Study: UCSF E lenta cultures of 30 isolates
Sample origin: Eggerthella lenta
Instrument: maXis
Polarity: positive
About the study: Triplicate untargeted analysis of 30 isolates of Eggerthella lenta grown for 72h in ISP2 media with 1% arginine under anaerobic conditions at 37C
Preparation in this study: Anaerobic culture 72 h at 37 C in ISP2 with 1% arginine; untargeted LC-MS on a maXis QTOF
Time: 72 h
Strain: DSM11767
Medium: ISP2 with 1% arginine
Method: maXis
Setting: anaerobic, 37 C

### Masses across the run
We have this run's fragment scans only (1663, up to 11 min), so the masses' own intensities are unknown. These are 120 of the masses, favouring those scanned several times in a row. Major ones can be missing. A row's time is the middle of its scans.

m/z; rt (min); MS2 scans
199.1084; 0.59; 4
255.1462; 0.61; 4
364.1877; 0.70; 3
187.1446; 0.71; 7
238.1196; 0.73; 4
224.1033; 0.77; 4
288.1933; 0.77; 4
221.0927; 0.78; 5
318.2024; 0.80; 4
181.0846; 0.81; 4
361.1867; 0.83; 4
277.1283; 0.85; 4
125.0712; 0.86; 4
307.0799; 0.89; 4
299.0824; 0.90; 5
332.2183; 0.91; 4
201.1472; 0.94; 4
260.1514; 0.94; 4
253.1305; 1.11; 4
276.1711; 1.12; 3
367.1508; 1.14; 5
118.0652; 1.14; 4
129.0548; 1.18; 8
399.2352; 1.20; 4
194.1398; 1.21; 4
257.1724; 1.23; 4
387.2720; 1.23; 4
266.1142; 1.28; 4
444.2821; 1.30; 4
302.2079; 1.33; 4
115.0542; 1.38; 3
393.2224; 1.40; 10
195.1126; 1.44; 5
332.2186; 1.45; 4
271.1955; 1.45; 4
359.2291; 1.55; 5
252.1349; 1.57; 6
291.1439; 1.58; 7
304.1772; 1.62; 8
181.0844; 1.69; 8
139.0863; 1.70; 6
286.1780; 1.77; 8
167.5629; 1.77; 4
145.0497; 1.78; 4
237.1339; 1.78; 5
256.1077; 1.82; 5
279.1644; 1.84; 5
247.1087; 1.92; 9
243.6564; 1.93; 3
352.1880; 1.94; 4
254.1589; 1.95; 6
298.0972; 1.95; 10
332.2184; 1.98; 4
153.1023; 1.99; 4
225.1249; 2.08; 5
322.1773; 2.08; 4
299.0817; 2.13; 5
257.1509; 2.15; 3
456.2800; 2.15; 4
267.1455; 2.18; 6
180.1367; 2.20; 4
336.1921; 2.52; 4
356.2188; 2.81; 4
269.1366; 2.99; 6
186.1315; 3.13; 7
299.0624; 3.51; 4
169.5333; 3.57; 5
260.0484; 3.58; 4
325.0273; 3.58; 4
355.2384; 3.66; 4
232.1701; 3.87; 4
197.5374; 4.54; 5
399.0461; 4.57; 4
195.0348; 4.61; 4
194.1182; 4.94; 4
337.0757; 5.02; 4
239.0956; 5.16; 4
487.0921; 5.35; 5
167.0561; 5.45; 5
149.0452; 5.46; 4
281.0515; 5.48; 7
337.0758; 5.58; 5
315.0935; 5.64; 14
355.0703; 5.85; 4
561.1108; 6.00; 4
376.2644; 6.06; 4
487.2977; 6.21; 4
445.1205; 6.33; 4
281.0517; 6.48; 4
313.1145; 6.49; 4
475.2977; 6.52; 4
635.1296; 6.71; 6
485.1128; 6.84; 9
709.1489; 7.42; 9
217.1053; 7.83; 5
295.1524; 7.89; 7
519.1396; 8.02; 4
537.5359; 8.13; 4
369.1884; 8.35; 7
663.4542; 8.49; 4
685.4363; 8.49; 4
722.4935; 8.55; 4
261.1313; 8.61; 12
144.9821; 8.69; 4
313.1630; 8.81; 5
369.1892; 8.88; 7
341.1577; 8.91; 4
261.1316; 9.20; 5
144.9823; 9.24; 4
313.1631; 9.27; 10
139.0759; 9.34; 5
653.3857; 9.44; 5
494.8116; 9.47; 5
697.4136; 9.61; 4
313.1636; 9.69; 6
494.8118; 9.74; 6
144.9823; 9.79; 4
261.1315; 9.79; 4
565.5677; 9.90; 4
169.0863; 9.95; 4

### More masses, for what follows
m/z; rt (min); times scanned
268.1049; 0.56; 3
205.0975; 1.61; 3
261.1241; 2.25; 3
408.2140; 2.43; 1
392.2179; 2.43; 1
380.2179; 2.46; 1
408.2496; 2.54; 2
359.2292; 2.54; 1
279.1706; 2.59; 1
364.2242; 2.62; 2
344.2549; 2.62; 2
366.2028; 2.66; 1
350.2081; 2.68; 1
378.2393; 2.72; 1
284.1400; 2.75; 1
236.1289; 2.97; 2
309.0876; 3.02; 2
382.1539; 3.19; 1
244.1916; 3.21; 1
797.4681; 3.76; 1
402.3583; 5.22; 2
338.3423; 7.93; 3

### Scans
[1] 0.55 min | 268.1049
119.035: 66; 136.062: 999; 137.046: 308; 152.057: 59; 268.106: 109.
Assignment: Adenosine, Nc1ncnc2c1ncn2C1OC(CO)C(O)C1O; C10H13N5O4, [M+H]+. No standard was run.
Fragment ions:
  268.106 C10H14N5O4+ (precursor)
  152.057 C5H6N5O+
  137.046 C5H5N4O+
  136.062 C5H6N5+ protonated adenine
Structure candidates for C10H13N5O4 [M+H]+, most likely first:
  Adenosine, Nc1ncnc2c1ncn2C1OC(CO)C(O)C1O, p=0.91
  other, p=0.09

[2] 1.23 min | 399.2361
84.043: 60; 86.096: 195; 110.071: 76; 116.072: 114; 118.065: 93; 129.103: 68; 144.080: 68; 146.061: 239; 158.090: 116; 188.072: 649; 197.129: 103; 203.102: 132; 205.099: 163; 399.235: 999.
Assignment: [M+H]+ of C17H30N6O5; a weak lead is Pyroglutamylisoleucylarginine, CCC(C)C(NC(=O)C1CCC(=O)N1)C(=O)NC(CCCN=C(N)N)C(=O)O or something close to it.
Fragment ions:
  399.235 C17H31N6O5+ (precursor)
  205.099 C11H13N2O2+
  203.102 C8H15N2O4+
  197.129 C10H17N2O2+
  188.072 C11H10NO2+
  146.061 C9H8NO+
  129.103 C6H13N2O+
  118.065 C8H8N+
  110.071 C5H8N3+
  86.096 C5H12N+

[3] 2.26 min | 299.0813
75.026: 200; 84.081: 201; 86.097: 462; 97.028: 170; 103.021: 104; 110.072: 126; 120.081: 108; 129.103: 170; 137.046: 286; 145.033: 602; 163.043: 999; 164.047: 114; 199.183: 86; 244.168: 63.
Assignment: [M+H]+ of C11H14N4O4S, probably 5'-Methylthioinosine, CSCC1OC(n2cnc3c(=O)[nH]cnc32)C(O)C1O.
Fragment ions:
  163.043 C6H11O3S+ (*C1OC(CSC)C(O)C1O)
  145.033 C6H9O2S+
  137.046 C5H5N4O+ (*n1cnc2c(=O)[nH]cnc21)
  120.081 C8H10N+
  110.072 C5H8N3+
  103.021 C4H7OS+
  97.028 C5H5O2+
  86.097 C5H12N+
  84.081 C5H10N+
  75.026 C3H7S+
Structure candidates for C11H14N4O4S [M+H]+, most likely first:
  5'-Methylthioinosine, CSCC1OC(n2cnc3c(=O)[nH]cnc32)C(O)C1O, p=0.75
  other, p=0.25

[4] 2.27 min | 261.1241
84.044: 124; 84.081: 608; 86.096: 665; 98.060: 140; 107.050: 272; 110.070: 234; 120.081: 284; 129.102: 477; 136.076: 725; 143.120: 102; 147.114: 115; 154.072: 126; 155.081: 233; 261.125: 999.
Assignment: [M+H]+ of C14H16N2O3; a weak lead is cyclo(tyrosyl-prolyl), O=C1NC(Cc2ccc(O)cc2)C(=O)N2CCCC12 or something close to it. Likely class: Carboxylic acids and derivatives.
Fragment ions:
  261.125 C14H17N2O3+ (precursor)
  136.076 C8H10NO+
  129.102 C6H13N2O+
  120.081 C8H10N+
  107.050 C7H7O+
  98.060 C5H8NO+
  86.096 C5H12N+
  84.081 C5H10N+
  84.044 C4H6NO+

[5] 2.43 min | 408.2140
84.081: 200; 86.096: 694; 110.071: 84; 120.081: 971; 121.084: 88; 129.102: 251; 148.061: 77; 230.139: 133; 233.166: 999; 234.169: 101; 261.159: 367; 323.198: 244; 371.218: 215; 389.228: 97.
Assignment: [M+H]+ of C20H29N3O6; a weak lead is Leu-Phe-Glu, CC(C)CC(N)C(=O)NC(Cc1ccccc1)C(=O)NC(CCC(=O)O)C(=O)O or something close to it. Likely class: Polypeptides.
Fragment ions:
  323.198 C17H27N2O4+ (loss of C3H3NO2)
  261.159 C15H21N2O2+
  233.166 C14H21N2O+
  230.139 C11H20NO4+
  148.061 C5H10NO4+
  129.102 C6H13N2O+
  120.081 C8H10N+
  110.071 C5H8N3+
  86.096 C5H12N+
  84.081 C5H10N+

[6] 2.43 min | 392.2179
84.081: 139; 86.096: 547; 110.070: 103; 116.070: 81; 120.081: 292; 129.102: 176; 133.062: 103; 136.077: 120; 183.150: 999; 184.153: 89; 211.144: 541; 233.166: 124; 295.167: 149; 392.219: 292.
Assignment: [M+H]+ of C20H29N3O5; a weak lead is Pro-Leu-Tyr, CC(C)CC(NC(=O)C1CCCN1)C(=O)NC(Cc1ccc(O)cc1)C(=O)O or something close to it.
Fragment ions:
  392.219 C20H30N3O5+ (precursor)
  295.167 C15H23N2O4+ (loss of C5H7NO)
  233.166 C14H21N2O+
  211.144 C11H19N2O2+
  183.150 C10H19N2O+
  133.062 C4H9N2O3+
  129.102 C6H13N2O+
  120.081 C8H10N+
  116.070 C5H10NO2+
  110.070 C5H8N3+
  86.096 C5H12N+
  84.081 C5H10N+
Structure candidates for C20H29N3O5 [M+H]+, most likely first:
  Pro-Leu-Tyr, CC(C)CC(NC(=O)C1CCCN1)C(=O)NC(Cc1ccc(O)cc1)C(=O)O, p=0.13
  Pro-Ile-Tyr, CCC(C)C(NC(=O)C1CCCN1)C(=O)NC(Cc1ccc(O)cc1)C(=O)O, p=0.07
  other, p=0.80

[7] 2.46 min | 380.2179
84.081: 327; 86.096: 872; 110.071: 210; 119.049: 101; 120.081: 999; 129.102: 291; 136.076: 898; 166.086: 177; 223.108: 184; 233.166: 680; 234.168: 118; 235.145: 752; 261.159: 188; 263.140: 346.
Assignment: [M+H]+ of C19H29N3O5; a weak lead is Leu-Phe-Thr, CC(C)CC(N)C(=O)NC(Cc1ccccc1)C(=O)NC(C(=O)O)C(C)O or something close to it.
Fragment ions:
  263.140 C14H19N2O3+
  261.159 C15H21N2O2+
  235.145 C13H19N2O2+
  233.166 C14H21N2O+
  223.108 C11H15N2O3+
  166.086 C9H12NO2+
  136.076 C8H10NO+
  129.102 C6H13N2O+
  120.081 C8H10N+
  119.049 C8H7O+
  110.071 C5H8N3+
  86.096 C5H12N+
  84.081 C5H10N+
Structure candidates for C19H29N3O5 [M+H]+, most likely first:
  Leu-Phe-Thr, CC(C)CC(N)C(=O)NC(Cc1ccccc1)C(=O)NC(C(=O)O)C(C)O, p=0.10
  other, p=0.90

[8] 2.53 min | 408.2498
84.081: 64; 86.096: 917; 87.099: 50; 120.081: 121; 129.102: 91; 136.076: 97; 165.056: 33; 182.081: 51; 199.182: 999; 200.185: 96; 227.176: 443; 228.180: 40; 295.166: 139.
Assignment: Likely Leu-Leu-Tyr, CC(C)CC(N)C(=O)NC(CC(C)C)C(=O)NC(Cc1ccc(O)cc1)C(=O)O or a close isomer (C21H33N3O5, [M+H]+).
Fragment ions:
  295.166 C15H23N2O4+
  227.176 C12H23N2O2+
  199.182 C11H23N2O+
  182.081 C9H12NO3+
  136.076 C8H10NO+
  129.102 C6H13N2O+
  120.081 C8H10N+
  86.096 C5H12N+
  84.081 C5H10N+
Structure candidates for C21H33N3O5 [M+H]+, most likely first:
  Leu-Leu-Tyr, CC(C)CC(N)C(=O)NC(CC(C)C)C(=O)NC(Cc1ccc(O)cc1)C(=O)O, p=0.07
  Leu-Ile-Tyr, CCC(C)C(NC(=O)C(N)CC(C)C)C(=O)NC(Cc1ccc(O)cc1)C(=O)O, p=0.05
  Ile-Leu-Tyr, CCC(C)C(N)C(=O)NC(CC(C)C)C(=O)NC(Cc1ccc(O)cc1)C(=O)O, p=0.03
  other, p=0.85

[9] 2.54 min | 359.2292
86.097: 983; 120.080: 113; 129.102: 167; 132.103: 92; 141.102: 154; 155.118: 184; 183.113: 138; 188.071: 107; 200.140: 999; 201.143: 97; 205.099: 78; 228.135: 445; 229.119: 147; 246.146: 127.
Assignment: [M+H]+ of C16H30N4O5; a weak lead is Leu-Asn-Ile, CCC(C)C(NC(=O)C(CC(N)=O)NC(=O)C(N)CC(C)C)C(=O)O or something close to it.
Fragment ions:
  246.146 C10H20N3O4+
  229.119 C10H17N2O4+
  228.135 C10H18N3O3+
  200.140 C9H18N3O2+
  188.071 C11H10NO2+
  183.113 C9H15N2O2+
  155.118 C8H15N2O+
  141.102 C7H13N2O+
  132.103 C6H14NO2+
  129.102 C6H13N2O+
  86.097 C5H12N+

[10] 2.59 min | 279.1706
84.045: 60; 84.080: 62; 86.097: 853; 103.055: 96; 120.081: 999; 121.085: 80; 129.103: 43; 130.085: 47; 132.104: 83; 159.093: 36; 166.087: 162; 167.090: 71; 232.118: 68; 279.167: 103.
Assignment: Formula C15H22N2O3, ion [M+H]+. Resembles H-Leu-Phe-OH (CC(C)CC(N)C(=O)NC(Cc1ccccc1)C(=O)O) but not peak for peak; possibly an isomer. Compound class: Organic acids and derivatives / Carboxylic acids and derivatives.
Fragment ions:
  166.087 C9H12NO2+
  120.081 C8H10N+
  103.055 C8H7+
  86.097 C5H12N+
  84.080 C5H10N+

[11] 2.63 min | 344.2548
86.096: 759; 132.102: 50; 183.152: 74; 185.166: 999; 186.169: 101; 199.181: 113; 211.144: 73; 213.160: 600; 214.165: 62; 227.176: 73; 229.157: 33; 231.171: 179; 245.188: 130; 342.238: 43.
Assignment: [M+H]+ of C17H33N3O4; a weak lead is Ile-Val-Leu, CCC(C)C(N)C(=O)NC(C(=O)NC(CC(C)C)C(=O)O)C(C)C or something close to it. Likely class: Polypeptides.
Fragment ions:
  245.188 C12H25N2O3+ (loss of C5H9NO)
  231.171 C11H23N2O3+
  227.176 C12H23N2O2+
  213.160 C11H21N2O2+
  211.144 C11H19N2O2+
  199.181 C11H23N2O+
  185.166 C10H21N2O+
  132.102 C6H14NO2+
  86.096 C5H12N+

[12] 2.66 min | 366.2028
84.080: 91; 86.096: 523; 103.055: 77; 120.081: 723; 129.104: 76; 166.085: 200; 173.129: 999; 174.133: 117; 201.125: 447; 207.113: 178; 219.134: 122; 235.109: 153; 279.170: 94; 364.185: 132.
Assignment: [M+H]+ of C18H27N3O5; a weak lead is Leu-Ser-Phe, CC(C)CC(N)C(=O)NC(CO)C(=O)NC(Cc1ccccc1)C(=O)O or something close to it. Likely class: Polypeptides.
Fragment ions:
  279.170 C15H23N2O3+ (loss of C3H5NO2)
  235.109 C12H15N2O3+
  219.134 C9H19N2O4+
  207.113 C11H15N2O2+
  201.125 C9H17N2O3+
  173.129 C8H17N2O2+
  120.081 C8H10N+
  103.055 C8H7+
  86.096 C5H12N+

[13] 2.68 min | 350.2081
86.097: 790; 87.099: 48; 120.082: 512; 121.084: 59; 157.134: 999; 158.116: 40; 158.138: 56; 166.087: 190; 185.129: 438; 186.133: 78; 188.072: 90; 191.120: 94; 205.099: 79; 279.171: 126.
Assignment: [M+H]+ of C18H27N3O4; a weak lead is Ala-Leu-Phe, CC(C)CC(NC(=O)C(C)N)C(=O)NC(Cc1ccccc1)C(=O)O or something close to it. Likely class: Polypeptides.
Fragment ions:
  279.171 C15H23N2O3+ (loss of C3H5NO)
  188.072 C11H10NO2+
  185.129 C9H17N2O2+
  166.087 C9H12NO2+
  157.134 C8H17N2O+
  120.082 C8H10N+
  86.097 C5H12N+
Structure candidates for C18H27N3O4 [M+H]+, most likely first:
  Ala-Leu-Phe, CC(C)CC(NC(=O)C(C)N)C(=O)NC(Cc1ccccc1)C(=O)O, p=0.40
  Ala-Ile-Phe, CCC(C)C(NC(=O)C(C)N)C(=O)NC(Cc1ccccc1)C(=O)O, p=0.04
  Ala-Phe-Leu, CC(C)CC(NC(=O)C(Cc1ccccc1)NC(=O)C(C)N)C(=O)O, p=0.03
  other, p=0.53

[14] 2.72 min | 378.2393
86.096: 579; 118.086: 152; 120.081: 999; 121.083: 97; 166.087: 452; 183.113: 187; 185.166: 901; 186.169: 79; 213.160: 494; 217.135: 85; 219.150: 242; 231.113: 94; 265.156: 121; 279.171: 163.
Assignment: [M+H]+ of C20H31N3O4; a weak lead is Val-Leu-Phe, CC(C)CC(NC(=O)C(N)C(C)C)C(=O)NC(Cc1ccccc1)C(=O)O or something close to it.
Fragment ions:
  279.171 C15H23N2O3+ (loss of C5H9NO)
  265.156 C14H21N2O3+
  231.113 C13H15N2O2+
  219.150 C13H19N2O+
  217.135 C13H17N2O+
  213.160 C11H21N2O2+
  185.166 C10H21N2O+
  183.113 C9H15N2O2+
  166.087 C9H12NO2+
  120.081 C8H10N+
  118.086 C5H12NO2+
  86.096 C5H12N+

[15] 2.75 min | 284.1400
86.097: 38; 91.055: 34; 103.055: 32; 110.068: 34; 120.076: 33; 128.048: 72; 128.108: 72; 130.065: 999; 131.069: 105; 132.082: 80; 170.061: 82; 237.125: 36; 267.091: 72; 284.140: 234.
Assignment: Level 3: C16H17N3O2 | [M+H]+ | cyclo(L-Trp-L-Pro) or isomer | O=C1NC(Cc2c[nH]c3ccccc23)C(=O)N2CCCC12. Class: Carboxylic acids and derivatives.
Fragment ions:
  284.140 C16H18N3O2+ (precursor)
  170.061 C11H8NO+
  130.065 C9H8N+
  103.055 C8H7+

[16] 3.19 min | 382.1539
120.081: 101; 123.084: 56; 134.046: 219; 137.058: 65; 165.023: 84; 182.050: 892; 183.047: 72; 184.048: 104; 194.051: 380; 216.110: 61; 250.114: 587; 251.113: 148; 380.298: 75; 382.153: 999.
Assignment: [M+H]+ of C16H23N5O4S, probably CSc1nc(NCC=C(C)C)c2ncn(C3OC(CO)C(O)C3O)c2n1.
Fragment ions:
  382.153 C16H24N5O4S+ (precursor)
  251.113 C11H15N4O3+
  216.110 C7H14N5O3+
  194.051 C7H8N5S+
  184.048 C5H6N5O3+
  183.047 C9H11O2S+
  182.050 C6H8N5S+
  165.023 C6H5N4S+
  120.081 C8H10N+
Structure candidates for C16H23N5O4S [M+H]+, most likely first:
  CSc1nc(NCC=C(C)C)c2ncn(C3OC(CO)C(O)C3O)c2n1, p=0.72
  other, p=0.28

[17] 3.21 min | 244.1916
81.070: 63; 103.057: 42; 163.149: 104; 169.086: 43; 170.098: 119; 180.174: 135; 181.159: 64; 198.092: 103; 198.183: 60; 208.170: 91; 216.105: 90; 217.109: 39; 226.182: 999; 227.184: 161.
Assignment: [M+H]+ of C13H25NO3; a weak lead is N-Undecanoylglycine, CCCCCCCCCCC(=O)NCC(=O)O or something close to it. A better scan would help confirm this.
Fragment ions:
  226.182 C13H24NO2+ (loss of H2O)
  208.170 C13H22NO+ (loss of 2 H2O)
  181.159 C12H21O+ (loss of CH5NO2)
  180.174 C12H22N+ (loss of CH2O2 + H2O)
  163.149 C12H19+
  81.070 C6H9+
Structure candidates for C13H25NO3 [M+H]+, most likely first:
  N-Undecanoylglycine, CCCCCCCCCCC(=O)NCC(=O)O, p=0.47
  other, p=0.53

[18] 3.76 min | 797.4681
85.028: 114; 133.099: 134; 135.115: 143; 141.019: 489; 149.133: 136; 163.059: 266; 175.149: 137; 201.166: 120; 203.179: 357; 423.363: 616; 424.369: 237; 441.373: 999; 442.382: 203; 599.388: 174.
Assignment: [M+H]+ of C42H68O14; a weak lead is Soyasaponin III, CC1(C)CC(O)C2(C)CCC3(C)C(=CCC4C5(C)CCC(OC6OC(C(=O)O)C(O)C(O)C6OC6OC(CO)C(O)C(O)C6O)C(C)(CO)C5CCC43C)C2C1 or something close to it. Likely class: Prenol lipids.
Fragment ions:
  442.382 C30H50O2+•
  441.373 C30H49O2+
  424.369 C30H48O+•
  423.363 C30H47O+
  203.179 C15H23+
  175.149 C13H19+
  149.133 C11H17+
  141.019 C6H5O4+
  85.028 C4H5O2+

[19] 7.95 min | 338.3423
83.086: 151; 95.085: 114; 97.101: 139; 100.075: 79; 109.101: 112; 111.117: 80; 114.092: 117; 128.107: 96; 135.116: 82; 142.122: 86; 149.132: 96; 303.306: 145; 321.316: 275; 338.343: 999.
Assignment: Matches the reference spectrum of FA 22:1 amide: C22H43NO, ion [M+H]+. Compound class: fatty acid amide.
Fragment ions:
  338.343 C22H44NO+ (precursor)
  321.316 C22H41O+ (loss of NH3)
  303.306 C22H39+ (loss of H2O + NH3)
  149.132 C11H17+
  142.122 C8H16NO+
  135.116 C10H15+
  128.107 C7H14NO+
  114.092 C6H12NO+
  111.117 C8H15+
  109.101 C8H13+
  97.101 C7H13+
  95.085 C7H11+
  83.086 C6H11+

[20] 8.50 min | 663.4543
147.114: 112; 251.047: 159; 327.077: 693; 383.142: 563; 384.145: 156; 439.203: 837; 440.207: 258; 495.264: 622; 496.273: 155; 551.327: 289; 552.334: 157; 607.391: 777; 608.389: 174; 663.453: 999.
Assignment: Level 3: C42H63O4P | [M+H]+ | Tris(2,4-di-tert-butylphenyl)phosphate or isomer | CC(C)(C)c1ccc(OP(=O)(Oc2ccc(C(C)(C)C)cc2C(C)(C)C)Oc2ccc(C(C)(C)C)cc2C(C)(C)C)c(C(C)(C)C)c1. Compound class: Organic acids and derivatives / Organic phosphoric acids and derivatives.
Fragment ions:
  663.453 C42H64O4P+ (precursor)
  607.391 C38H56O4P+ (loss of C4H8)
  552.334 C34H49O4P+•
  551.327 C34H48O4P+
  496.273 C30H41O4P+•
  495.264 C30H40O4P+
  439.203 C26H32O4P+
  383.142 C22H24O4P+
  327.077 C18H16O4P+

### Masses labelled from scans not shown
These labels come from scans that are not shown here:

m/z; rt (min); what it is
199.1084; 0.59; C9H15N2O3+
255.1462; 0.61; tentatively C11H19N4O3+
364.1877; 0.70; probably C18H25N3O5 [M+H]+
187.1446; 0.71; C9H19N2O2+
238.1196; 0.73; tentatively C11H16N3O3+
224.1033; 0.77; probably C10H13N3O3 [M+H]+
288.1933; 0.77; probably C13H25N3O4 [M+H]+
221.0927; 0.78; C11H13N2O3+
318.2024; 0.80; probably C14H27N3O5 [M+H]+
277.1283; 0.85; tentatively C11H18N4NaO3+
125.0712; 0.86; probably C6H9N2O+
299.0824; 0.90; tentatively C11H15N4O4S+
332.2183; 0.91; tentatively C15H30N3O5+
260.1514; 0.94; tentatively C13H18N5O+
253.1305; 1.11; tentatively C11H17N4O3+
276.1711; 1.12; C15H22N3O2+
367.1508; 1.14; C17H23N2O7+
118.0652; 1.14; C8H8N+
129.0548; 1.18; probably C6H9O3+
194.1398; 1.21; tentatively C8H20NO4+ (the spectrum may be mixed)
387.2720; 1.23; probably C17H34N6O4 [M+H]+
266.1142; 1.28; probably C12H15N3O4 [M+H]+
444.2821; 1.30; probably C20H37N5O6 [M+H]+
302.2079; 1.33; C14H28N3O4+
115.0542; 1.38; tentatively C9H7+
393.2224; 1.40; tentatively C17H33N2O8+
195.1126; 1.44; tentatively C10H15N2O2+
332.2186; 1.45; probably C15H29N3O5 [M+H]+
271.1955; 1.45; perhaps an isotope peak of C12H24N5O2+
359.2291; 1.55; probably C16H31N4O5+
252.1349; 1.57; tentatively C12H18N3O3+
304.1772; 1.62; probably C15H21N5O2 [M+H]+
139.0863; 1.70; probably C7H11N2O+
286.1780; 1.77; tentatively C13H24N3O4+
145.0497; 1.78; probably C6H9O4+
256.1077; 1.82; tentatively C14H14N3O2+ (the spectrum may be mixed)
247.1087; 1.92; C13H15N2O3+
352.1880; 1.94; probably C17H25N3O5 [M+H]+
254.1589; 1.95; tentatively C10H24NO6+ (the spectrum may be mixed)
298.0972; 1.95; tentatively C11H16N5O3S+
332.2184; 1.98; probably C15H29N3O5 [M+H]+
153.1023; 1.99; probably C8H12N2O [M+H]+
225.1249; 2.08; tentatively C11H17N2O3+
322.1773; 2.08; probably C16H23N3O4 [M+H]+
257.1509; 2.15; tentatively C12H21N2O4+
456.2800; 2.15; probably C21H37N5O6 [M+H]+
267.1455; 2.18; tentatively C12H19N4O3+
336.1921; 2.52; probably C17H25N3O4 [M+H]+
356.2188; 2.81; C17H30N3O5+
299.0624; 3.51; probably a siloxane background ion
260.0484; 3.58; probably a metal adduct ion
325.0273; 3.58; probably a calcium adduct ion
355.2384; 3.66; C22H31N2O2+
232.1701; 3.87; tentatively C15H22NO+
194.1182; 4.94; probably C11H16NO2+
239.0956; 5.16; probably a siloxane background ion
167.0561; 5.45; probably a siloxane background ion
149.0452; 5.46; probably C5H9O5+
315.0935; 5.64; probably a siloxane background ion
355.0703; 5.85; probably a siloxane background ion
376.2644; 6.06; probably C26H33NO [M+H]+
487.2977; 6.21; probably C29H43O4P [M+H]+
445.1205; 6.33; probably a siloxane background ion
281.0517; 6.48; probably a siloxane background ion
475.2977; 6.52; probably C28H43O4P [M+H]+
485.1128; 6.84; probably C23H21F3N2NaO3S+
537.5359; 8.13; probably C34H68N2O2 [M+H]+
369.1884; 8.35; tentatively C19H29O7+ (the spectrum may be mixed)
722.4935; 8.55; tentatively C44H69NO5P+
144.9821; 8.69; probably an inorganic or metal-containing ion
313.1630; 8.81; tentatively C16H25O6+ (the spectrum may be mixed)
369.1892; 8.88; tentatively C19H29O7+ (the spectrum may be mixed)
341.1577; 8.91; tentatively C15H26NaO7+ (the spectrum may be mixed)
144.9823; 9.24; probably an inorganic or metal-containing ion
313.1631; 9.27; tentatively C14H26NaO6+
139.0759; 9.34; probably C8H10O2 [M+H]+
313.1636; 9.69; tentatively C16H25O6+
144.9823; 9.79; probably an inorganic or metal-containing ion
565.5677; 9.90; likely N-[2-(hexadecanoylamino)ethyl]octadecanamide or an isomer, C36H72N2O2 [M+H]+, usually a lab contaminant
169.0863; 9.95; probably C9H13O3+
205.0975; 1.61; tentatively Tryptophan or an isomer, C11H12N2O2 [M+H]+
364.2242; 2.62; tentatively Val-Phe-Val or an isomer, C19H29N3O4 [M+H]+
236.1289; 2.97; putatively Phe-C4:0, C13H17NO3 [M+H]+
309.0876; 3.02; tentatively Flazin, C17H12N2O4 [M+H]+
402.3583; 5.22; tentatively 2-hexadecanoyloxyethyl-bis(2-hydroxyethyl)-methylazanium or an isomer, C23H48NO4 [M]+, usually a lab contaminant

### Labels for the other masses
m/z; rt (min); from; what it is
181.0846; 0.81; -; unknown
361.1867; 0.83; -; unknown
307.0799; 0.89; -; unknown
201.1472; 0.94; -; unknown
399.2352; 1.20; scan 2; tentatively Pyroglutamylisoleucylarginine or an isomer, C17H30N6O5 [M+H]+
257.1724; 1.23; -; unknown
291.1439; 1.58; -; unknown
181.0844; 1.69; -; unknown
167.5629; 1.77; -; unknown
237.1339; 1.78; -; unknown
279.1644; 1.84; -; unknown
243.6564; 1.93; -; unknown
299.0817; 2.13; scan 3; likely 5'-Methylthioinosine, C11H14N4O4S [M+H]+
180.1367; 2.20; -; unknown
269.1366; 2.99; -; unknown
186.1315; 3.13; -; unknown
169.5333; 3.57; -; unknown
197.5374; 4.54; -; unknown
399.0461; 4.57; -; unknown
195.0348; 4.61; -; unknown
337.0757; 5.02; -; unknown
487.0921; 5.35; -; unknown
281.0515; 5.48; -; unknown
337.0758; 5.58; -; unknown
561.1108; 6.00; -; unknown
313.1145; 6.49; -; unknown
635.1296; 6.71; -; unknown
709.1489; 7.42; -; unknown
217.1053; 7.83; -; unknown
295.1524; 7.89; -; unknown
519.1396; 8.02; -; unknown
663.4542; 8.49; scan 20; tentatively Tris(2,4-di-tert-butylphenyl)phosphate or an isomer, C42H63O4P [M+H]+, usually a lab contaminant
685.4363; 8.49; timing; probably [M+Na]+ of the molecule that gives 663.4542 (tentatively Tris(2,4-di-tert-butylphenyl)phosphate or an isomer), usually a lab contaminant
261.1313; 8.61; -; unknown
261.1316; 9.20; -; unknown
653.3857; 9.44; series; likely a PEG-type polymer or detergent, in a series with steps of C2H4O
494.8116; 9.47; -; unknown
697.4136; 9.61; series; likely a PEG-type polymer or detergent, in a series with steps of C2H4O
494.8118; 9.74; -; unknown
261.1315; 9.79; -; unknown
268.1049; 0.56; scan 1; Adenosine, C10H13N5O4 [M+H]+
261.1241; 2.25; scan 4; tentatively cyclo(tyrosyl-prolyl) or an isomer, C14H16N2O3 [M+H]+
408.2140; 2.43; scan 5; tentatively Leu-Phe-Glu or an isomer, C20H29N3O6 [M+H]+
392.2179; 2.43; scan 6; tentatively Pro-Leu-Tyr or an isomer, C20H29N3O5 [M+H]+
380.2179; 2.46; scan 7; tentatively Leu-Phe-Thr or an isomer, C19H29N3O5 [M+H]+
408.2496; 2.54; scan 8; likely Leu-Leu-Tyr or an isomer, C21H33N3O5 [M+H]+
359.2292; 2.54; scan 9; tentatively Leu-Asn-Ile or an isomer, C16H30N4O5 [M+H]+
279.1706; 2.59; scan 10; tentatively H-Leu-Phe-OH or an isomer, C15H22N2O3 [M+H]+
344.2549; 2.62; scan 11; tentatively Ile-Val-Leu or an isomer, C17H33N3O4 [M+H]+
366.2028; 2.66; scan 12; tentatively Leu-Ser-Phe or an isomer, C18H27N3O5 [M+H]+
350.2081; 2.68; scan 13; tentatively Ala-Leu-Phe or an isomer, C18H27N3O4 [M+H]+
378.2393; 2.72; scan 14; tentatively Val-Leu-Phe or an isomer, C20H31N3O4 [M+H]+
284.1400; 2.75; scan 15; tentatively cyclo(L-Trp-L-Pro) or an isomer, C16H17N3O2 [M+H]+
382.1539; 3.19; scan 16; likely CSc1nc(NCC=C(C)C)c2ncn(C3OC(CO)C(O)C3O)c2n1, C16H23N5O4S [M+H]+
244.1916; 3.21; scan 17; tentatively N-Undecanoylglycine or an isomer, C13H25NO3 [M+H]+
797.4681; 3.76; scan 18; tentatively Soyasaponin III or an isomer, C42H68O14 [M+H]+
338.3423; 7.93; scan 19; putatively FA 22:1 amide, C22H43NO [M+H]+, usually a lab contaminant

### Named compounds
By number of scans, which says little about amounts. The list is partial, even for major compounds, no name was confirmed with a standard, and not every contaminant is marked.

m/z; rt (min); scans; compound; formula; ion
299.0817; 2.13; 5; likely 5'-Methylthioinosine; C11H14N4O4S; [M+H]+
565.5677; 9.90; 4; likely N-[2-(hexadecanoylamino)ethyl]octadecanamide or an isomer, usually a lab contaminant; C36H72N2O2; [M+H]+
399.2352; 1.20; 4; tentatively Pyroglutamylisoleucylarginine or an isomer; C17H30N6O5; [M+H]+
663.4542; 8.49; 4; tentatively Tris(2,4-di-tert-butylphenyl)phosphate or an isomer, usually a lab contaminant; C42H63O4P; [M+H]+
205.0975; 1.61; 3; tentatively Tryptophan or an isomer; C11H12N2O2; [M+H]+
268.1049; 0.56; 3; Adenosine; C10H13N5O4; [M+H]+
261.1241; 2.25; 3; tentatively cyclo(tyrosyl-prolyl) or an isomer; C14H16N2O3; [M+H]+
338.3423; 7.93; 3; putatively FA 22:1 amide, usually a lab contaminant; C22H43NO; [M+H]+
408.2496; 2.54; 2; likely Leu-Leu-Tyr or an isomer; C21H33N3O5; [M+H]+
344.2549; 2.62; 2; tentatively Ile-Val-Leu or an isomer; C17H33N3O4; [M+H]+
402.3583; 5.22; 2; tentatively 2-hexadecanoyloxyethyl-bis(2-hydroxyethyl)-methylazanium or an isomer, usually a lab contaminant; C23H48NO4; [M]+
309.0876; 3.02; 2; tentatively Flazin; C17H12N2O4; [M+H]+
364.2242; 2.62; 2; tentatively Val-Phe-Val or an isomer; C19H29N3O4; [M+H]+
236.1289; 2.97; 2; putatively Phe-C4:0; C13H17NO3; [M+H]+
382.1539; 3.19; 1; likely CSc1nc(NCC=C(C)C)c2ncn(C3OC(CO)C(O)C3O)c2n1; C16H23N5O4S; [M+H]+
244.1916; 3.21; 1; tentatively N-Undecanoylglycine or an isomer; C13H25NO3; [M+H]+
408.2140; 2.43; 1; tentatively Leu-Phe-Glu or an isomer; C20H29N3O6; [M+H]+
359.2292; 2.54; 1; tentatively Leu-Asn-Ile or an isomer; C16H30N4O5; [M+H]+
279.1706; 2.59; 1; tentatively H-Leu-Phe-OH or an isomer; C15H22N2O3; [M+H]+
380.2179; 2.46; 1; tentatively Leu-Phe-Thr or an isomer; C19H29N3O5; [M+H]+
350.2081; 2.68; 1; tentatively Ala-Leu-Phe or an isomer; C18H27N3O4; [M+H]+
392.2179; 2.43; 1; tentatively Pro-Leu-Tyr or an isomer; C20H29N3O5; [M+H]+
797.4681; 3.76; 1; tentatively Soyasaponin III or an isomer; C42H68O14; [M+H]+
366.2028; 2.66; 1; tentatively Leu-Ser-Phe or an isomer; C18H27N3O5; [M+H]+
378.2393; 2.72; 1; tentatively Val-Leu-Phe or an isomer; C20H31N3O4; [M+H]+
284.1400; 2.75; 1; tentatively cyclo(L-Trp-L-Pro) or an isomer; C16H17N3O2; [M+H]+